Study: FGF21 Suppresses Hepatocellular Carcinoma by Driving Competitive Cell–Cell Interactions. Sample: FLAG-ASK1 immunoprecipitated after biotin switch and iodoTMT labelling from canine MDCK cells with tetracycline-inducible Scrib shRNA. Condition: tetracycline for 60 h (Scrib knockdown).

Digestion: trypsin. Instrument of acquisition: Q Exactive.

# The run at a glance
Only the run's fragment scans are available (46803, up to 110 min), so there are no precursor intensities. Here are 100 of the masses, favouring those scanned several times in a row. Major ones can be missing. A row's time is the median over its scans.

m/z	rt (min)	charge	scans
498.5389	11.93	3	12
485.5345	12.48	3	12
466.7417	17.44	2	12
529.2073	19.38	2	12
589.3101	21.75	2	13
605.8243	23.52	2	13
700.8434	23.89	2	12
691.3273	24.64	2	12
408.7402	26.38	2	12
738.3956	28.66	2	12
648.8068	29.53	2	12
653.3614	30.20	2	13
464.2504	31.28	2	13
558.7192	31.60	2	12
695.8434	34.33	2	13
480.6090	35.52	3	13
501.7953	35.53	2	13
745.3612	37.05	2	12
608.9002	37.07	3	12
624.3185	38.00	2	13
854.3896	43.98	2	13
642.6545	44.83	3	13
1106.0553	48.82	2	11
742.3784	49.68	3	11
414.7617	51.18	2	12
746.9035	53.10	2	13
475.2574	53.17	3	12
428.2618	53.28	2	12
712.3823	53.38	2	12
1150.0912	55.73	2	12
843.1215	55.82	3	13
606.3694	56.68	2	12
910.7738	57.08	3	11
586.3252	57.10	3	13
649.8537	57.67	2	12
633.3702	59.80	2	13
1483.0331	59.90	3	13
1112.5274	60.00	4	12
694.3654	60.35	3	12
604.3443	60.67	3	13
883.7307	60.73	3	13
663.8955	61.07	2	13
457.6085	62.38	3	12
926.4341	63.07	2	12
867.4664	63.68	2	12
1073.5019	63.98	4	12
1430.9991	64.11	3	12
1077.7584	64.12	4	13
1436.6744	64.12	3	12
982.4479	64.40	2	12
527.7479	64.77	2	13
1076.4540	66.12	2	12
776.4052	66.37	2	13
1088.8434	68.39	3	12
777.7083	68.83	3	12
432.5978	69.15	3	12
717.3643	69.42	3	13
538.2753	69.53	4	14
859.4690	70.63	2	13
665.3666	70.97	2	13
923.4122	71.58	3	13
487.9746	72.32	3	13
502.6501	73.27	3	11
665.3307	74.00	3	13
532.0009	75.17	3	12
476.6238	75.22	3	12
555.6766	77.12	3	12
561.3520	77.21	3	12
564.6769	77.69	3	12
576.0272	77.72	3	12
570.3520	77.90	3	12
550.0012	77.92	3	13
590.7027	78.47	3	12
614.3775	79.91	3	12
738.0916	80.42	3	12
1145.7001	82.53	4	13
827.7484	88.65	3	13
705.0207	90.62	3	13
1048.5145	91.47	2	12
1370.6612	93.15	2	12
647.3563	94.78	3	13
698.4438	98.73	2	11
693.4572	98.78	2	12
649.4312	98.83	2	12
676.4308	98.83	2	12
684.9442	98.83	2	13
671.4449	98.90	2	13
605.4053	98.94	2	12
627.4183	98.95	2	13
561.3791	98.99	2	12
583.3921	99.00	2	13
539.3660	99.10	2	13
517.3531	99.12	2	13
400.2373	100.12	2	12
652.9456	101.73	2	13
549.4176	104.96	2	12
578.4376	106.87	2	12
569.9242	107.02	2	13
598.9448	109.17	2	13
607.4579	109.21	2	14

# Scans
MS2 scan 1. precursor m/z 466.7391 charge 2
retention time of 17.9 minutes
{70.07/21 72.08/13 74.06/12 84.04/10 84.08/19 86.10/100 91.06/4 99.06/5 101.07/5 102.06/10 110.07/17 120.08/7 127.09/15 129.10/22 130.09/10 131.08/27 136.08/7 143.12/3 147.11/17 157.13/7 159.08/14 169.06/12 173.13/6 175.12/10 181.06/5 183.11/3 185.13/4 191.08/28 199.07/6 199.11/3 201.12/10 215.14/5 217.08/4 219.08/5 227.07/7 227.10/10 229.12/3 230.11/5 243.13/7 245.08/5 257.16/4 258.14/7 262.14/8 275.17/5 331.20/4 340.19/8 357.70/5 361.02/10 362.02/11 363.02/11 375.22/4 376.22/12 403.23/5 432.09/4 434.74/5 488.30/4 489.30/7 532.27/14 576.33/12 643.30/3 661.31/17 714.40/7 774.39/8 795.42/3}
Putative IDs:
  SALEEVER (0.99)
Protein: Plectin (PLEC, A0A8I3MZG2)
Peak assignments: imm(V) = 72.08; imm(E-H2O) = 84.04; imm(L/I) = 86.10; imm(E) = 102.06; a2 = 131.08; b2 = 159.08; y1 = 175.12; y3 = 403.23; y4 = 532.27; y5-H2O = 643.30; y5 = 661.31; y6 = 774.39

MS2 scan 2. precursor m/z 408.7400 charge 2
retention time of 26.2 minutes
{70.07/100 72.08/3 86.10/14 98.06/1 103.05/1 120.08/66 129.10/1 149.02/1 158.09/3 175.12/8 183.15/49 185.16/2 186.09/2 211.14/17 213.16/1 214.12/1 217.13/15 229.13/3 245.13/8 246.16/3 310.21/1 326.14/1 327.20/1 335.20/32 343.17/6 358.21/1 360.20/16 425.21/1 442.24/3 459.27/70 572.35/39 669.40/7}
Putative IDs:
  FPIVNAR (0.99)
Protein: Transferrin receptor protein 1 (TFRC, Q9GLD3)
Peak assignments: imm(P) = 70.07; imm(V) = 72.08; imm(L/I) = 86.10; imm(F) = 120.08; y1-NH3 = 158.09; y1 = 175.12; PI-CO internal = 183.15; IV-CO internal = 185.16; NA internal = 186.09; PI internal = 211.14; IV internal = 213.16; VN internal = 214.12; a2 = 217.13; y2-NH3 = 229.13; b2 = 245.13; y2 = 246.16; PIV internal = 310.21; IVN internal = 327.20; y6^2+ = 335.20; y3-NH3 = 343.17; b3 = 358.21; y3 = 360.20; y4-NH3 = 442.24; y4 = 459.27; y5 = 572.35; y6 = 669.40

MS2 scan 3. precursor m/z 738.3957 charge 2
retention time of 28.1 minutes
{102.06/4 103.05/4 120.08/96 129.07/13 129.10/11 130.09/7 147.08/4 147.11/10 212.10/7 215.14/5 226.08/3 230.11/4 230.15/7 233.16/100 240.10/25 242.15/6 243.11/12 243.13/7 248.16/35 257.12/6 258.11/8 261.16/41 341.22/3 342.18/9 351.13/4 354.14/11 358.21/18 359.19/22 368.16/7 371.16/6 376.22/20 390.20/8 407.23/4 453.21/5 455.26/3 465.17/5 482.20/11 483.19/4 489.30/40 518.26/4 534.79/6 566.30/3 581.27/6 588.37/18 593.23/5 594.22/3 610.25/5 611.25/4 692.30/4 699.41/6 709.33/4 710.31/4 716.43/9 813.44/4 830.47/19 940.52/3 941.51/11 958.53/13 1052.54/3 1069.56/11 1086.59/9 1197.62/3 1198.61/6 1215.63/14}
Putative IDs:
  FLEQQNQVLQTK (0.99)
Protein: Keratin, type II cytoskeletal 1 (KRT1, P04264, Homo sapiens) (or a close relative), a common contaminant
Peak assignments: imm(E) = 102.06; imm(F) = 120.08; y1-H2O = 129.10; y1-NH3 = 130.09; y1 = 147.11; QT-H2O internal = 212.10; LE-CO internal = 215.14; QT internal = 230.11; y2-H2O = 230.15; a2 = 233.16; EQ-H2O internal = 240.10; LQ internal = 242.15; QN internal = 243.11; LE internal = 243.13; y2 = 248.16; QQ internal = 257.12; EQ internal = 258.11; b2 = 261.16; QVL internal = 341.22; NQV internal = 342.18; y3-H2O = 358.21; y3-NH3 = 359.19; y3 = 376.22; b3 = 390.20; y7-NH3^2+ = 407.23; NQVL internal = 455.26; y4 = 489.30; b4 = 518.26; y9-H2O^2+ = 534.79; y5 = 588.37; y6-NH3 = 699.41; y6 = 716.43; y7-NH3 = 813.44; y7 = 830.47; y8-H2O = 940.52; y8-NH3 = 941.51; y8 = 958.53; y9-NH3 = 1069.56; y9 = 1086.59; y10-H2O = 1197.62; y10-NH3 = 1198.61; y10 = 1215.63

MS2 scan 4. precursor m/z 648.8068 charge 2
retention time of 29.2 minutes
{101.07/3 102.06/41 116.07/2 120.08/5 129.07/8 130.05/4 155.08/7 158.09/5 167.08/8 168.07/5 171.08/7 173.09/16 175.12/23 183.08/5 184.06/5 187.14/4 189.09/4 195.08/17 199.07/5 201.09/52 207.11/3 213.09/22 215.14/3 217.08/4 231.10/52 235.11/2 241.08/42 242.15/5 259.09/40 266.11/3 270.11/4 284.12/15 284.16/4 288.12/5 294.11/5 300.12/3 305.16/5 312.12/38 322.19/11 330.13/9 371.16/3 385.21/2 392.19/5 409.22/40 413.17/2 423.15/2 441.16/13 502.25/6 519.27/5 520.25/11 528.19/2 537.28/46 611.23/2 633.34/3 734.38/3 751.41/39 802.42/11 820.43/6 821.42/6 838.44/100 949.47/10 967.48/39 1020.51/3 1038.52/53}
Putative IDs:
  EEAESTLQSFR (0.99)
Protein: Vimentin (VIM, A0A8C0N8E3)
Peak assignments: imm(Q) = 101.07; a1 = 102.06; imm(F) = 120.08; y1-NH3 = 158.09; ST-H2O internal = 171.08; EA-CO internal = 173.09; y1 = 175.12; EA-H2O internal = 183.08; TL-CO internal = 187.14; ST internal = 189.09; ES-H2O internal = 199.07; EA internal = 201.09; SF-CO internal = 207.11; TL internal = 215.14; ES internal = 217.08; a2 = 231.10; SF internal = 235.11; b2-H2O = 241.08; LQ internal = 242.15; b2 = 259.09; AES-H2O internal = 270.11; AES internal = 288.12; y2-NH3 = 305.16; b3-H2O = 312.12; y2 = 322.19; b3 = 330.13; y3-NH3 = 392.19; y3 = 409.22; b4-H2O = 441.16; y4-H2O = 519.27; y4-NH3 = 520.25; b5-H2O = 528.19; y4 = 537.28; y5-NH3 = 633.34; y6-NH3 = 734.38; y6 = 751.41; y7-H2O = 820.43; y7-NH3 = 821.42; y7 = 838.44; y8-H2O = 949.47; y8 = 967.48; y9-H2O = 1020.51; y9 = 1038.52

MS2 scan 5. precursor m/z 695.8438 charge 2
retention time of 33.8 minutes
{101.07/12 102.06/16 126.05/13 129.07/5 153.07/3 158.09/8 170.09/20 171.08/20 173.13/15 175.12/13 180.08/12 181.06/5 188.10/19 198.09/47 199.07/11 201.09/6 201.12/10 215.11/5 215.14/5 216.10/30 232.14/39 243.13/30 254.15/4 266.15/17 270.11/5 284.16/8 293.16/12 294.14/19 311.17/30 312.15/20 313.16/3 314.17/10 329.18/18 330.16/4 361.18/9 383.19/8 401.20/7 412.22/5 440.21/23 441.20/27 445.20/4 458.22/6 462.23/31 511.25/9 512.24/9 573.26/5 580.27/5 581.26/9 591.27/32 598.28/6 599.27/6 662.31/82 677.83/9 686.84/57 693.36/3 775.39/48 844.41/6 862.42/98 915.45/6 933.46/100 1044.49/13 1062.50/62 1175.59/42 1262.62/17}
Putative IDs:
  QSLEASLAETEGR (0.99)
Protein: Keratin, type I cytoskeletal 10 (KRT10, P13645, Homo sapiens) (or a close relative), a common contaminant
Peak assignments: a1 = 101.07; imm(E) = 102.06; y1-NH3 = 158.09; SL-CO internal = 173.13; y1 = 175.12; a2 = 188.10; b2-H2O = 198.09; b2-NH3 = 199.07; EA internal = 201.09; SL internal = 201.12; y2-NH3 = 215.11; LE-CO internal = 215.14; b2 = 216.10; y2 = 232.14; LE internal = 243.13; b3-H2O = 311.17; b3-NH3 = 312.15; LEA internal = 314.17; b3 = 329.18; y3 = 361.18; SLEA internal = 401.20; b4-H2O = 440.21; b4-NH3 = 441.20; y4-NH3 = 445.20; b4 = 458.22; y4 = 462.23; b5-H2O = 511.25; b5-NH3 = 512.24; y5-H2O = 573.26; y5 = 591.27; b6-H2O = 598.28; b6-NH3 = 599.27; y6 = 662.31; p-H2O^2+ = 686.84; y7 = 775.39; y8-H2O = 844.41; y8 = 862.42; y9-H2O = 915.45; y9 = 933.46; y10-H2O = 1044.49; y10 = 1062.50; y11 = 1175.59; y12 = 1262.62

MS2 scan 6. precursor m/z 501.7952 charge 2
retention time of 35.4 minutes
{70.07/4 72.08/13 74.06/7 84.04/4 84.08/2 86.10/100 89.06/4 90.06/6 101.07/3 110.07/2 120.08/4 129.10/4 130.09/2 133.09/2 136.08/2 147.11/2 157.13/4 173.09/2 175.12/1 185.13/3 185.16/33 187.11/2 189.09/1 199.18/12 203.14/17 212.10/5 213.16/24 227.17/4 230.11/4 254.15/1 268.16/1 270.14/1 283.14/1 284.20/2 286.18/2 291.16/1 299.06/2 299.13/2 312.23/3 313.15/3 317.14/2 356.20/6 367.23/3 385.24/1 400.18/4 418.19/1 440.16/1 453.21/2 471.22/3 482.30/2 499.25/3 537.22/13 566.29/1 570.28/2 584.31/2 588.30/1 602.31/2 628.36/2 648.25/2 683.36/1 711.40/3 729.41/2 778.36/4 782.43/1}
Putative IDs:
  LVVSTQTALA (0.99)
Protein: Albumin (ALB, P02769, Bos taurus), a common contaminant
Peak assignments: imm(V) = 72.08; imm(T) = 74.06; imm(Q-NH3) = 84.04; imm(L/I) = 86.10; y1 = 90.06; imm(Q) = 101.07; TA internal = 173.09; y2-H2O = 185.13; a2 = 185.16; VS internal = 187.11; ST internal = 189.09; y2 = 203.14; TQ-H2O internal = 212.10; b2 = 213.16; TQ internal = 230.11; VVS-H2O internal = 268.16; VVS internal = 286.18; STQ-H2O internal = 299.13; b3 = 312.23; STQ internal = 317.14; STQT internal = 418.19; b5-H2O = 482.30; b6 = 628.36; b7-H2O = 711.40; b7 = 729.41; b8-H2O = 782.43

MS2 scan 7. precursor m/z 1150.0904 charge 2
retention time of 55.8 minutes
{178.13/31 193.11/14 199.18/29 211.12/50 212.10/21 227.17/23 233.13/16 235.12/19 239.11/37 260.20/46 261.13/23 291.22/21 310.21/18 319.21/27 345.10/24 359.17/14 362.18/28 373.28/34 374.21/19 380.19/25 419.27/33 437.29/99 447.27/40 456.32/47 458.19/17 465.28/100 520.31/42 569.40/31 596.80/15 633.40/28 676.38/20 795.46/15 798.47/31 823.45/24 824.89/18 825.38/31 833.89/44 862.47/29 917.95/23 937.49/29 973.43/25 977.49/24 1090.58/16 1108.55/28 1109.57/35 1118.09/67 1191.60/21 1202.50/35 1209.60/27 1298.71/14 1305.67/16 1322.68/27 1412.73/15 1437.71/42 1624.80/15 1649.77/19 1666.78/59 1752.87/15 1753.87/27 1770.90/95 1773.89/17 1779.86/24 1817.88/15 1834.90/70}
Putative IDs:
  IITHPNFNGNTLDNDIM(ox)LIK (0.99)
Protein: Trypsin (P00761, Sus scrofa), a common contaminant
Peak assignments: a2 = 199.18; TH-CO internal = 211.12; PN internal = 212.10; b2 = 227.17; IM(ox)-CO internal = 233.13; HP internal = 235.12; TH internal = 239.11; y2 = 260.20; IM(ox) internal = 261.13; b3-H2O = 310.21; DND internal = 345.10; PNF internal = 359.17; y3 = 373.28; IM(ox)L internal = 374.21; a4 = 437.29; b4-H2O = 447.27; y4-CH4SO = 456.32; LDND internal = 458.19; b4 = 465.28; y4 = 520.31; y5-CH4SO = 569.40; y5 = 633.40; b6 = 676.38; y7-CH4SO = 798.47; b7 = 823.45; b15-H2O^2+ = 824.89; b15-NH3^2+ = 825.38; b15^2+ = 833.89; y7 = 862.47; y16^2+ = 917.95; b8 = 937.49; y8 = 977.49; y9 = 1090.58; b10 = 1108.55; p-CH4SO^2+ = 1118.09; b11 = 1209.60; y11 = 1305.67; b12 = 1322.68; y13-CH4SO = 1412.73; b13 = 1437.71; b15 = 1666.78; y16-CH4SO = 1770.90; b16 = 1779.86; y16-NH3 = 1817.88; y16 = 1834.90

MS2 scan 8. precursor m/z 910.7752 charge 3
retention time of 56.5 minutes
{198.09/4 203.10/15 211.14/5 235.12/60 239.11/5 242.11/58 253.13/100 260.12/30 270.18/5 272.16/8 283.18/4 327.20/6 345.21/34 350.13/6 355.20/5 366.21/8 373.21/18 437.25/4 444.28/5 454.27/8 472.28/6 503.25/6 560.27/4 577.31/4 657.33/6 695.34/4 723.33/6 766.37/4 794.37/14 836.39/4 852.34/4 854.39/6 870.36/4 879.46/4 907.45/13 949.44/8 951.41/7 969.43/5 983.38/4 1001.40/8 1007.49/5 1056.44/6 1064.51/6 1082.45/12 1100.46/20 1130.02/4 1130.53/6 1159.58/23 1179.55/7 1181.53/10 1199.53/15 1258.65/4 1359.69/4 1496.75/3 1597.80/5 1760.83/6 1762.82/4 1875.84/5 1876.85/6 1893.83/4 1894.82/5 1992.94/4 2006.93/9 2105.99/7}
Putative IDs:
  TTGIVMDSGDGVTHTVPIYEGYALPH (0.99)
Protein: Actin, cytoplasmic 1 (ACTB, O18840)
Peak assignments: b2 = 203.10; PI internal = 211.14; y2-H2O = 235.12; TH internal = 239.11; b3-H2O = 242.11; y2 = 253.13; b3 = 260.12; GIV internal = 270.18; TGI internal = 272.16; a4 = 345.21; YEG internal = 350.13; b4-H2O = 355.20; y3 = 366.21; b4 = 373.21; y4 = 437.25; a5 = 444.28; b5-H2O = 454.27; b5 = 472.28; PIYE internal = 503.25; PIYEG internal = 560.27; y6 = 657.33; y8 = 949.44; y20^2+ = 1064.51; y21^2+ = 1130.02; y21^2+ 13C = 1130.53; y10 = 1159.58; y22^2+ = 1179.55; y11 = 1258.65; y12 = 1359.69; y13 = 1496.75; y14 = 1597.80

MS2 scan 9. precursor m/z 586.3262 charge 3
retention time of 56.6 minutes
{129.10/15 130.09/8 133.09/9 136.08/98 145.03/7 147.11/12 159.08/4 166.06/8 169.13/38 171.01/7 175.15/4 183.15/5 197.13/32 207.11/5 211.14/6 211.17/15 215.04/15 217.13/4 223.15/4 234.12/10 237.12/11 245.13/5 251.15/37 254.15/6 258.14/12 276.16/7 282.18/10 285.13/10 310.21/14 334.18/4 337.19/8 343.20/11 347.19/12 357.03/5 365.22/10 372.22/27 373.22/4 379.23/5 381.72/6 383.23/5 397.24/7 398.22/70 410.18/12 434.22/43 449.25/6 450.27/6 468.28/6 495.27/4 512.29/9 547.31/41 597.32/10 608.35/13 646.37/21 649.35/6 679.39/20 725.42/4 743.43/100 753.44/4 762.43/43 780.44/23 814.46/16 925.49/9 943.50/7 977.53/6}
Putative IDs:
  IHFPLATYAPVISAEK (0.99)
Protein: Tubulin alpha chain (LOC119866377, A0A8C0NXM2)
Peak assignments: y1-H2O = 129.10; y1-NH3 = 130.09; imm(Y) = 136.08; y1 = 147.11; SA internal = 159.08; PV-CO internal = 169.13; PL-CO internal = 183.15; PV internal = 197.13; PL internal = 211.14; FP-CO internal = 217.13; a2 = 223.15; FP internal = 245.13; b2 = 251.15; y2-H2O = 258.14; y2 = 276.16; PLA internal = 282.18; HF internal = 285.13; PVI internal = 310.21; y3 = 347.19; y7^2+ = 372.22; b7-H2O^2+ = 381.72; PLAT internal = 383.23; PVIS internal = 397.24; b3 = 398.22; y4 = 434.22; PVISA internal = 468.28; b4 = 495.27; y5 = 547.31; PVISAE internal = 597.32; b5 = 608.35; y6 = 646.37; b6 = 679.39; y7-H2O = 725.42; y7 = 743.43; b7-H2O = 762.43; b7 = 780.44; y8 = 814.46; b8-H2O = 925.49; b8 = 943.50; y9 = 977.53

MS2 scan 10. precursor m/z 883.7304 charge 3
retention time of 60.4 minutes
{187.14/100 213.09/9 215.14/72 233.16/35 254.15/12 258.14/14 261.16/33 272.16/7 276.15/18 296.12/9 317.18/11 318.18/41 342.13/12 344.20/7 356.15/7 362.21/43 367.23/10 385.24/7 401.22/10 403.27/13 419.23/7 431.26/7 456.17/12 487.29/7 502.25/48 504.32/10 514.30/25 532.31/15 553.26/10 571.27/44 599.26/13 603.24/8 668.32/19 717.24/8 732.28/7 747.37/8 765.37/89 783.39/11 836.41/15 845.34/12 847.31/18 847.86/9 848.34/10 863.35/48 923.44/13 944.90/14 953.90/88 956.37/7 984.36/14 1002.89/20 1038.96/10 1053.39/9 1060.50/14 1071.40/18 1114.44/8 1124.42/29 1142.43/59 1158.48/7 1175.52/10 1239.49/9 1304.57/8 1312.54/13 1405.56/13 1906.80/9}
Putative IDs:
  TLFLGIPDENFEDHSAPPS(ph)PEEK (0.98)
Protein: mitogen-activated protein kinase kinase kinase (MAP3K5, A0A8C0RVK6)
Peak assignments: a2 = 187.14; PD internal = 213.09; b2 = 215.14; LF-CO internal = 233.16; y2-H2O = 258.14; LF internal = 261.16; y2 = 276.15; FLG internal = 318.18; PDE internal = 342.13; b3-H2O = 344.20; PEE internal = 356.15; b3 = 362.21; LFLG internal = 431.26; PDEN internal = 456.17; y4 = 502.25; a5 = 504.32; b5-H2O = 514.30; b5 = 532.31; y5-H3PO4 = 571.27; PDENF internal = 603.24; y6-H3PO4 = 668.32; PPS(ph)PEE internal = 717.24; PDENFE internal = 732.28; y7-H3PO4 = 765.37; y8-H3PO4 = 836.41; y7-H2O = 845.34; y15-H3PO4^2+ = 847.86; y7 = 863.35; y9-H3PO4 = 923.44; y17-H3PO4^2+ = 953.90; y17^2+ = 1002.89; y19-H3PO4^2+ = 1038.96; y10-H3PO4 = 1060.50; y10 = 1158.48; y11-H3PO4 = 1175.52; y12-H3PO4 = 1304.57; y17-H3PO4 = 1906.80

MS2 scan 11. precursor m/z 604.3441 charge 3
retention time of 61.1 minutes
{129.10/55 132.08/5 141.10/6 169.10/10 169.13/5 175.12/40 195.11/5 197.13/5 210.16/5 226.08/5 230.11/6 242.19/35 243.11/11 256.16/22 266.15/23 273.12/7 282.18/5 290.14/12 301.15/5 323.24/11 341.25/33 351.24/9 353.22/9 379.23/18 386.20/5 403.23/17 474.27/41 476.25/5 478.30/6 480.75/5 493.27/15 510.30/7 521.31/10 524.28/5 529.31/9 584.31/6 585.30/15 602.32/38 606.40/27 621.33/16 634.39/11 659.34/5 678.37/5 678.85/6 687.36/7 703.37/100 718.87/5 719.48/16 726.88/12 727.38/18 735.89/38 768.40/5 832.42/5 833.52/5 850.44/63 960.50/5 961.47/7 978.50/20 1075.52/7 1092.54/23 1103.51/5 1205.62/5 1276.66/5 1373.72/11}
Putative IDs:
  LKVPPAINQFTQALDR (0.98)
Protein: 60S ribosomal protein L7a (LOC119877044, A0A8C0PLW8)
Peak assignments: PA-CO internal = 141.10; PA internal = 169.10; VP-CO internal = 169.13; y1 = 175.12; PP internal = 195.11; VP internal = 197.13; TQ internal = 230.11; b2 = 242.19; NQ internal = 243.11; PPA internal = 266.15; y2-NH3 = 273.12; PAI internal = 282.18; y2 = 290.14; TQA internal = 301.15; b3-H2O = 323.24; b3 = 341.25; b7-H2O^2+ = 351.24; PPAI internal = 379.23; y3-NH3 = 386.20; y3 = 403.23; y4 = 474.27; y8-H2O^2+ = 480.75; PAINQ internal = 524.28; y5-H2O = 584.31; y5-NH3 = 585.30; y5 = 602.32; b6 = 606.40; PPAINQ internal = 621.33; y12-NH3^2+ = 678.85; y12^2+ = 687.36; y6 = 703.37; b7 = 719.48; y13-H2O^2+ = 726.88; y13-NH3^2+ = 727.38; y13^2+ = 735.89; y7-H2O = 832.42; b8 = 833.52; y7 = 850.44; y8-NH3 = 961.47; y8 = 978.50; y9-NH3 = 1075.52; y9 = 1092.54; y10 = 1205.62; y11 = 1276.66; y12 = 1373.72

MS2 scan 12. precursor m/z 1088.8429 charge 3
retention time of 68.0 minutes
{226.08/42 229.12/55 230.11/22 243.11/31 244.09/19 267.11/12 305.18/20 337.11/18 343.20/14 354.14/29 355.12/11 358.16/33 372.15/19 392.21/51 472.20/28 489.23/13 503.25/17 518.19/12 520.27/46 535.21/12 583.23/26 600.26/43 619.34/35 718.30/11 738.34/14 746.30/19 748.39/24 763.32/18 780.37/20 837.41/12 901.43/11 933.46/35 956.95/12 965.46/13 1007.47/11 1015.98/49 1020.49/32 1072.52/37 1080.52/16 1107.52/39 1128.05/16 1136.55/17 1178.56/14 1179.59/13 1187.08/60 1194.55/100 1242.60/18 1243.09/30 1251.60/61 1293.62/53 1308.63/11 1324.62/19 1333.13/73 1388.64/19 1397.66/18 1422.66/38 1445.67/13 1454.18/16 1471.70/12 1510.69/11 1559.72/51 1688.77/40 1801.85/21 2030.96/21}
Putative IDs:
  DIENQYETQITQIEHEVSSSGQEVQSSAK (0.99)
Protein: Keratin, type I cytoskeletal 9 (KRT9, P35527, Homo sapiens) (or a close relative), a common contaminant
Peak assignments: EN-H2O internal = 226.08; b2 = 229.12; TQ internal = 230.11; NQ internal = 243.11; EN internal = 244.09; EH internal = 267.11; y3 = 305.18; TQI internal = 343.20; ENQ-H2O internal = 354.14; b3 = 358.16; ENQ internal = 372.15; y4 = 392.21; y5-NH3 = 503.25; y5 = 520.27; ENQY internal = 535.21; b5-NH3 = 583.23; b5 = 600.26; y6 = 619.34; b6-NH3 = 746.30; y7 = 748.39; b6 = 763.32; y15^2+ = 780.37; y17^2+ = 901.43; y9 = 933.46; y18-NH3^2+ = 956.95; y18^2+ = 965.46; y19-NH3^2+ = 1007.47; y19^2+ = 1015.98; y10 = 1020.49; y20^2+ = 1072.52; y11 = 1107.52; y21-NH3^2+ = 1128.05; y21^2+ = 1136.55; y22-NH3^2+ = 1178.56; y22^2+ = 1187.08; y12 = 1194.55; y23-H2O^2+ = 1242.60; y23-NH3^2+ = 1243.09; y23^2+ = 1251.60; y13 = 1293.62; y24-NH3^2+ = 1324.62; y24^2+ = 1333.13; y25-NH3^2+ = 1388.64; y14 = 1422.66; y26^2+ = 1454.18; y15 = 1559.72; y16 = 1688.77; y17 = 1801.85; y19 = 2030.96

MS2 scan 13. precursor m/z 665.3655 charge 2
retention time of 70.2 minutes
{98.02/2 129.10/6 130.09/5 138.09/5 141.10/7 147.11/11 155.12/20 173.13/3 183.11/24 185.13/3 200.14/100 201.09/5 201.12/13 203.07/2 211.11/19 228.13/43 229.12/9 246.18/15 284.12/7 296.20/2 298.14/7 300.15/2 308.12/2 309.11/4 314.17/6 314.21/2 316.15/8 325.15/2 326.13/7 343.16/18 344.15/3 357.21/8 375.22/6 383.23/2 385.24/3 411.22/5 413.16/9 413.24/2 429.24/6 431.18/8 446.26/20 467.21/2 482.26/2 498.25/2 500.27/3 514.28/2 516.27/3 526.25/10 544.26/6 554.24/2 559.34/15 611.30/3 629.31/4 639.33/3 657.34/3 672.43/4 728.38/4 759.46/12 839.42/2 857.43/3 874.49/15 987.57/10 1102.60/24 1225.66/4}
Putative IDs:
  NLDLDSIIAEVK (0.99)
Protein: Keratin, type II cytoskeletal 2 epidermal (KRT2, P35908, Homo sapiens) (or a close relative), a common contaminant
Peak assignments: y1-H2O = 129.10; y1-NH3 = 130.09; y1 = 147.11; SI-CO internal = 173.13; SI-H2O internal = 183.11; IA internal = 185.13; a2 = 200.14; AE internal = 201.09; SI internal = 201.12; DS internal = 203.07; b2-NH3 = 211.11; b2 = 228.13; LD internal = 229.12; y2 = 246.18; SII-H2O internal = 296.20; LDS-H2O internal = 298.14; AEV internal = 300.15; IAE internal = 314.17; SII internal = 314.21; LDS internal = 316.15; b3-H2O = 325.15; b3-NH3 = 326.13; b3 = 343.16; DLD internal = 344.15; y3-H2O = 357.21; y3 = 375.22; SIIA internal = 385.24; IAEV internal = 413.24; y4-NH3 = 429.24; DLDS internal = 431.18; y4 = 446.26; b5-NH3 = 554.24; y5 = 559.34; y6 = 672.43; y7 = 759.46; y8 = 874.49; y9 = 987.57; y10 = 1102.60

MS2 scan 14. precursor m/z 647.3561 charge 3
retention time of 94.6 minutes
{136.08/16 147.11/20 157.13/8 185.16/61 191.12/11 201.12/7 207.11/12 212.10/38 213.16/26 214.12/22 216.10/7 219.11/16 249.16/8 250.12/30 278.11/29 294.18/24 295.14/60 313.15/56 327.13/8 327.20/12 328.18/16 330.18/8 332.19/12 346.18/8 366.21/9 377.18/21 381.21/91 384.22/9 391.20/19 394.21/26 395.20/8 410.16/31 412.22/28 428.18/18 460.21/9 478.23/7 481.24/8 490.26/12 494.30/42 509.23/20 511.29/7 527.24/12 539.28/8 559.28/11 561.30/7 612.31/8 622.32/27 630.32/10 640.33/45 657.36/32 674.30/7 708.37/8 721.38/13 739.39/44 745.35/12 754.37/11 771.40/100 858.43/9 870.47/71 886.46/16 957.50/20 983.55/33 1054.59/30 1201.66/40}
Putative IDs:
  VLDPNTVFALVNYISFK (0.99)
Protein: Alpha-1-antiproteinase (SERPINA1, P34955, Bos taurus), a common contaminant
Peak assignments: imm(Y) = 136.08; y1 = 147.11; a2 = 185.16; FA-CO internal = 191.12; TV internal = 201.12; PN internal = 212.10; b2 = 213.16; VN internal = 214.12; NT internal = 216.10; FA internal = 219.11; NY-CO internal = 250.12; NY internal = 278.11; y2 = 294.18; PNT-H2O internal = 295.14; PNT internal = 313.15; DPN internal = 327.13; LVN internal = 327.20; b3 = 328.18; FAL internal = 332.19; VNY internal = 377.18; y3 = 381.21; NYI internal = 391.20; PNTV internal = 412.22; DPNT internal = 428.18; NYIS internal = 478.23; LVNY internal = 490.26; y4 = 494.30; a5 = 511.29; b5 = 539.28; PNTVF internal = 559.28; b6-H2O = 622.32; PNTVFA internal = 630.32; b6 = 640.33; y5 = 657.36; b7-H2O = 721.38; b7 = 739.39; y6-NH3 = 754.37; y6 = 771.40; y7 = 870.47; b8 = 886.46; b9 = 957.50; y8 = 983.55; y9 = 1054.59; y10 = 1201.66

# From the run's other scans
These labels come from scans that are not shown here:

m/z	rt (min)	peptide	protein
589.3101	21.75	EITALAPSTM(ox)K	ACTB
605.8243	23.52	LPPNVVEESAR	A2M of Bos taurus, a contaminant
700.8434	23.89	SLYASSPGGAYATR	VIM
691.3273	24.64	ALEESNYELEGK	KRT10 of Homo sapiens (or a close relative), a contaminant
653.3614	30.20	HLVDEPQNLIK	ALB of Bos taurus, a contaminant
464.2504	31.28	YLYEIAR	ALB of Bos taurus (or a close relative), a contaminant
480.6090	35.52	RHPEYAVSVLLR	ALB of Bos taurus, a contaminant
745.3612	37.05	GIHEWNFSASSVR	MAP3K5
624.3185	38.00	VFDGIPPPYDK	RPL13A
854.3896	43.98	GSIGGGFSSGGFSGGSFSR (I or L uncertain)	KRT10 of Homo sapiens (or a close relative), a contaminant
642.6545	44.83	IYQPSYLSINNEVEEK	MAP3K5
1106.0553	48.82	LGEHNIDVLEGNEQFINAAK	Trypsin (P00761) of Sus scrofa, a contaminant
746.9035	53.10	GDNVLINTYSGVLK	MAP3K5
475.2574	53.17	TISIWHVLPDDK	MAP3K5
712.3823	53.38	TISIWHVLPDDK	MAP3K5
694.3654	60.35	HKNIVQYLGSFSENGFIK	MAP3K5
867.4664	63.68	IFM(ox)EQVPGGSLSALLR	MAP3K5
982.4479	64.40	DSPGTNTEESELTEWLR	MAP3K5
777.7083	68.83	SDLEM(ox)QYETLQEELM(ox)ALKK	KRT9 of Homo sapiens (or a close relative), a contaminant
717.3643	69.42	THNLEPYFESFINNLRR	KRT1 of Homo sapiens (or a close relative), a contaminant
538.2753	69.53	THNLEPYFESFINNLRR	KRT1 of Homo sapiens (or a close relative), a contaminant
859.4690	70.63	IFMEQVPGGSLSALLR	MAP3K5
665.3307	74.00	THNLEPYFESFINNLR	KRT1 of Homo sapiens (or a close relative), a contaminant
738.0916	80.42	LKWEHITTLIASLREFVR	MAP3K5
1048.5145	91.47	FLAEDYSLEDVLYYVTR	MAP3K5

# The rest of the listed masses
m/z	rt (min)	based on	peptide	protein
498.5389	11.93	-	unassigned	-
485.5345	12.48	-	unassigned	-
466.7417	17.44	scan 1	SALEEVER	PLEC
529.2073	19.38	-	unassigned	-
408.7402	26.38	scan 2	FPIVNAR	TFRC
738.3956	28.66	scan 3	FLEQQNQVLQTK	KRT1 of Homo sapiens (or a close relative), a contaminant
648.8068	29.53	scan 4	EEAESTLQSFR	VIM
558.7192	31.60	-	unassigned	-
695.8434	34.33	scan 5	QSLEASLAETEGR	KRT10 of Homo sapiens (or a close relative), a contaminant
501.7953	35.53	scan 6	LVVSTQTALA	ALB of Bos taurus, a contaminant
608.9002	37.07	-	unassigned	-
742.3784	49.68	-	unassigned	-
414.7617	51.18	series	likely an ethoxylated polymer, in a series with steps of C2H4O	-
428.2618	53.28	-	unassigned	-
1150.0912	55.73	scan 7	IITHPNFNGNTLDNDIM(ox)LIK	Trypsin (P00761) of Sus scrofa, a contaminant
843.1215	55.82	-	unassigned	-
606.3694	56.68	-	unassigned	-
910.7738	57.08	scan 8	TTGIVMDSGDGVTHTVPIYEGYALPH	ACTB
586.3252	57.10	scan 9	IHFPLATYAPVISAEK	Tubulin alpha chain (A0A8C0NXM2)
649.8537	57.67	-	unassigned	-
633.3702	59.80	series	likely an ethoxylated polymer, in a series with steps of C2H4O	-
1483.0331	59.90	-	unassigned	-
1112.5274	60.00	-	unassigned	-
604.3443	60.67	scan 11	LKVPPAINQFTQALDR	60S ribosomal protein L7a (A0A8C0PLW8)
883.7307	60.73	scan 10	TLFLGIPDENFEDHSAPPS(ph)PEEK	MAP3K5
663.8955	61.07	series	likely an ethoxylated polymer, in a series with steps of C2H4O	-
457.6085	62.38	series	likely an ethoxylated polymer, in a series with steps of C2H4O	-
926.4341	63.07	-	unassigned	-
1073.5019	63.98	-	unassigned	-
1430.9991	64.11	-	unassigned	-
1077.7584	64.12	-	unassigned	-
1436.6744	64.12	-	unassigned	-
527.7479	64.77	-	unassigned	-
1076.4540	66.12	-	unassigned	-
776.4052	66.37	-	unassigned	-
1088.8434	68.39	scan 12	DIENQYETQITQIEHEVSSSGQEVQSSAK	KRT9 of Homo sapiens (or a close relative), a contaminant
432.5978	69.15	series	likely an ethoxylated polymer, in a series with steps of C2H4O	-
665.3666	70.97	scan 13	NLDLDSIIAEVK	KRT2 of Homo sapiens (or a close relative), a contaminant
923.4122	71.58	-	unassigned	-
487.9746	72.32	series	likely an ethoxylated polymer, in a series with steps of C2H4O	-
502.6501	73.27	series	likely an ethoxylated polymer, in a series with steps of C2H4O	-
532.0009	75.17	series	likely an ethoxylated polymer, in a series with steps of C2H4O	-
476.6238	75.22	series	likely an ethoxylated polymer, in a series with steps of C2H4O	-
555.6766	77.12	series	likely an ethoxylated polymer, in a series with steps of C2H4O	-
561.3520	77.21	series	likely an ethoxylated polymer, in a series with steps of C2H4O	-
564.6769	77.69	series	likely an ethoxylated polymer, in a series with steps of C2H4O	-
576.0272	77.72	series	likely an ethoxylated polymer, in a series with steps of C2H4O	-
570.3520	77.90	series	likely an ethoxylated polymer, in a series with steps of C2H4O	-
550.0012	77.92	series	likely an ethoxylated polymer, in a series with steps of C2H4O	-
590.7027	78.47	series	likely an ethoxylated polymer, in a series with steps of C2H4O	-
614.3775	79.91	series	likely an ethoxylated polymer, in a series with steps of C2H4O	-
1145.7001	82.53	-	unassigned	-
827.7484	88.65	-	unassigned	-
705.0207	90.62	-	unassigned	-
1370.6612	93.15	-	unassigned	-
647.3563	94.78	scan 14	VLDPNTVFALVNYISFK	SERPINA1 of Bos taurus, a contaminant
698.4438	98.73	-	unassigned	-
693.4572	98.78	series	likely an ethoxylated polymer, in a series with steps of C2H4O	-
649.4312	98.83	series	likely an ethoxylated polymer, in a series with steps of C2H4O	-
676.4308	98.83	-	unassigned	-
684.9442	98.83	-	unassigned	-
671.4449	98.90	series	likely an ethoxylated polymer, in a series with steps of C2H4O	-
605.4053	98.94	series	likely an ethoxylated polymer, in a series with steps of C2H4O	-
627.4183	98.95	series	likely an ethoxylated polymer, in a series with steps of C2H4O	-
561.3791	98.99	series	likely an ethoxylated polymer, in a series with steps of C2H4O	-
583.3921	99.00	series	likely an ethoxylated polymer, in a series with steps of C2H4O	-
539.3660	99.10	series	likely an ethoxylated polymer, in a series with steps of C2H4O	-
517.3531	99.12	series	likely an ethoxylated polymer, in a series with steps of C2H4O	-
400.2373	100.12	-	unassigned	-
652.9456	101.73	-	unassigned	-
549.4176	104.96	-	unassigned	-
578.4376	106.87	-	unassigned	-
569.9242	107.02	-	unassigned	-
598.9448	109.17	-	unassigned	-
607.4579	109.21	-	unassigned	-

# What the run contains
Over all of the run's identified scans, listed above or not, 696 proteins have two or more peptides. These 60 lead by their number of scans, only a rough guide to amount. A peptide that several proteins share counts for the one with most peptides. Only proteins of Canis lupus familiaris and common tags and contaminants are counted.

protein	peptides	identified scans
mitogen-activated protein kinase kinase kinase (MAP3K5, A0A8C0RVK6)	166	3301
Keratin, type II cytoskeletal 1 (KRT1, P04264, Homo sapiens), a common contaminant	59	901
Albumin (ALB, P02769, Bos taurus), a common contaminant	64	748
Keratin, type I cytoskeletal 10 (KRT10, P13645, Homo sapiens), a common contaminant	48	732
Keratin, type I cytoskeletal 9 (KRT9, P35527, Homo sapiens), a common contaminant	49	520
Trypsin (P00761, Sus scrofa), a common contaminant	26	497
Alpha-2-HS-glycoprotein (AHSG, P12763, Bos taurus), a common contaminant	24	443
Vimentin (VIM, A0A8C0N8E3)	47	440
Keratin, type II cytoskeletal 2 epidermal (KRT2, P35908, Homo sapiens), a common contaminant	44	378
Protein phosphatase 1B (PPM1B, A0A8C0N3R5)	35	344
Golgin A3 (GOLGA3, A0A8C0PBI3)	75	295
Plectin (PLEC, A0A8I3MZG2)	135	291
Serotransferrin (TF, Q29443, Bos taurus), a common contaminant	41	256
Actin, cytoplasmic 1 (ACTB, O18840)	31	250
Transferrin receptor protein 1 (TFRC, Q9GLD3)	34	219
Alpha-2-macroglobulin (A2M, Q7SIH1, Bos taurus), a common contaminant	51	197
Myosin-9 (MYH9, Q258K2)	69	185
Tubulin beta chain (TUBB, A0A8I3MY05)	36	182
Glyceraldehyde-3-phosphate dehydrogenase (GAPDH, Q28259)	19	172
Latent-transforming growth factor beta-binding protein 1 (LTBP1, A0A8P0SBA8)	44	170
Keratin, type I cytoskeletal 14 (KRT14, P02533, Homo sapiens), a common contaminant	31	155
Heat shock protein 90 alpha family class B member 1 (HSP90AB1, A0A8C0MWR4)	34	142
Keratin, type II cytoskeletal 5 (KRT5, P13647, Homo sapiens), a common contaminant	25	140
Heat shock cognate 71 kDa protein (LOC119873859, A0A8C0SFV4)	26	139
Cytoplasmic 60S subunit biogenesis factor ZNF622 (ZNF622, A0A8P0THT0)	21	139
Keratin, type II cytoskeletal 8 (KRT8, A0A8C0TLW9)	28	136
Tubulin alpha chain (LOC119866377, A0A8C0NXM2)	24	136
Alpha-1-antiproteinase (SERPINA1, P34955, Bos taurus), a common contaminant	20	133
Glycerol-3-phosphate dehydrogenase, mitochondrial (GPD2, A0A8C0YXP4)	32	131
Fatty acid synthase (A0A8C0RN63)	52	121
Elongation factor 1-alpha (EEF1A1, A0A8C0NJT4)	18	121
Elongation factor 2 (EEF2, A0A8C0MEW3)	35	120
Clathrin heavy chain (CLTC, A0A8C0MFZ6)	53	116
Pyruvate kinase (PKM, A0A8C0YZD9)	27	110
Desmocollin 1 (DSC2, A0A8C0LTT0)	32	106
Spartin (SPART, A0A8C0S5V0)	27	102
Annexin A2 (ANXA2, Q6TEQ7)	25	98
L-lactate dehydrogenase (LDHA, A0A8C0PCN9)	21	91
non-specific serine/threonine protein kinase (STK38, A0A8I3NBP1)	25	89
Annexin (A0A8C0Q5K3)	24	88
Cytoskeleton associated protein 4 (A0A8C0M8J0)	25	84
Albumin (ALB, P02768, Homo sapiens), a common contaminant	31	82
phosphopyruvate hydratase (ENO1, A0A8P0PFC0)	19	81
Adenylyl cyclase-associated protein (CAP1, A0A8C0YXX5)	24	80
IF rod domain-containing protein (A0A8C0TP15)	21	76
Transketolase (TKT, A0A8I3Q4Y1)	23	75
Keratin, type I cytoskeletal 16 (KRT16, P08779, Homo sapiens), a common contaminant	20	75
Keratin, type II cytoskeletal 6A (KRT6A, P02538, Homo sapiens), a common contaminant	18	75
Desmoplakin (DSP, A0A8I3P212)	39	73
Peptidyl-prolyl cis-trans isomerase (PPIA, A0A8C0MES4)	12	73
Large ribosomal subunit protein uL30 (RPL7, A0A8P0SDE9)	19	72
Peroxiredoxin-1 (PRDX1, A0A8P0N7B2)	16	72
Heterogeneous nuclear ribonucleoprotein U (HNRNPU, A0A8C0NQW3)	22	69
Keratin, type I cytoskeletal 19 (KRT14, A0A8I3NXE8)	14	69
T-complex protein 1 subunit alpha (TCP1, A0A8C0NFB2)	26	66
60S ribosomal protein L7a (LOC119877044, A0A8C0PLW8)	19	66
Elongation factor 1-gamma (EEF1G, A0A8C0TD64)	19	65
Protein odr-4 homolog (ODR4, A0A8P0NFG4)	20	64
ADP-ribosylation factor (ARF4, A0A8C0PK84)	13	64
Prelamin-A/C (LMNA, A0A8C0TCD0)	28	63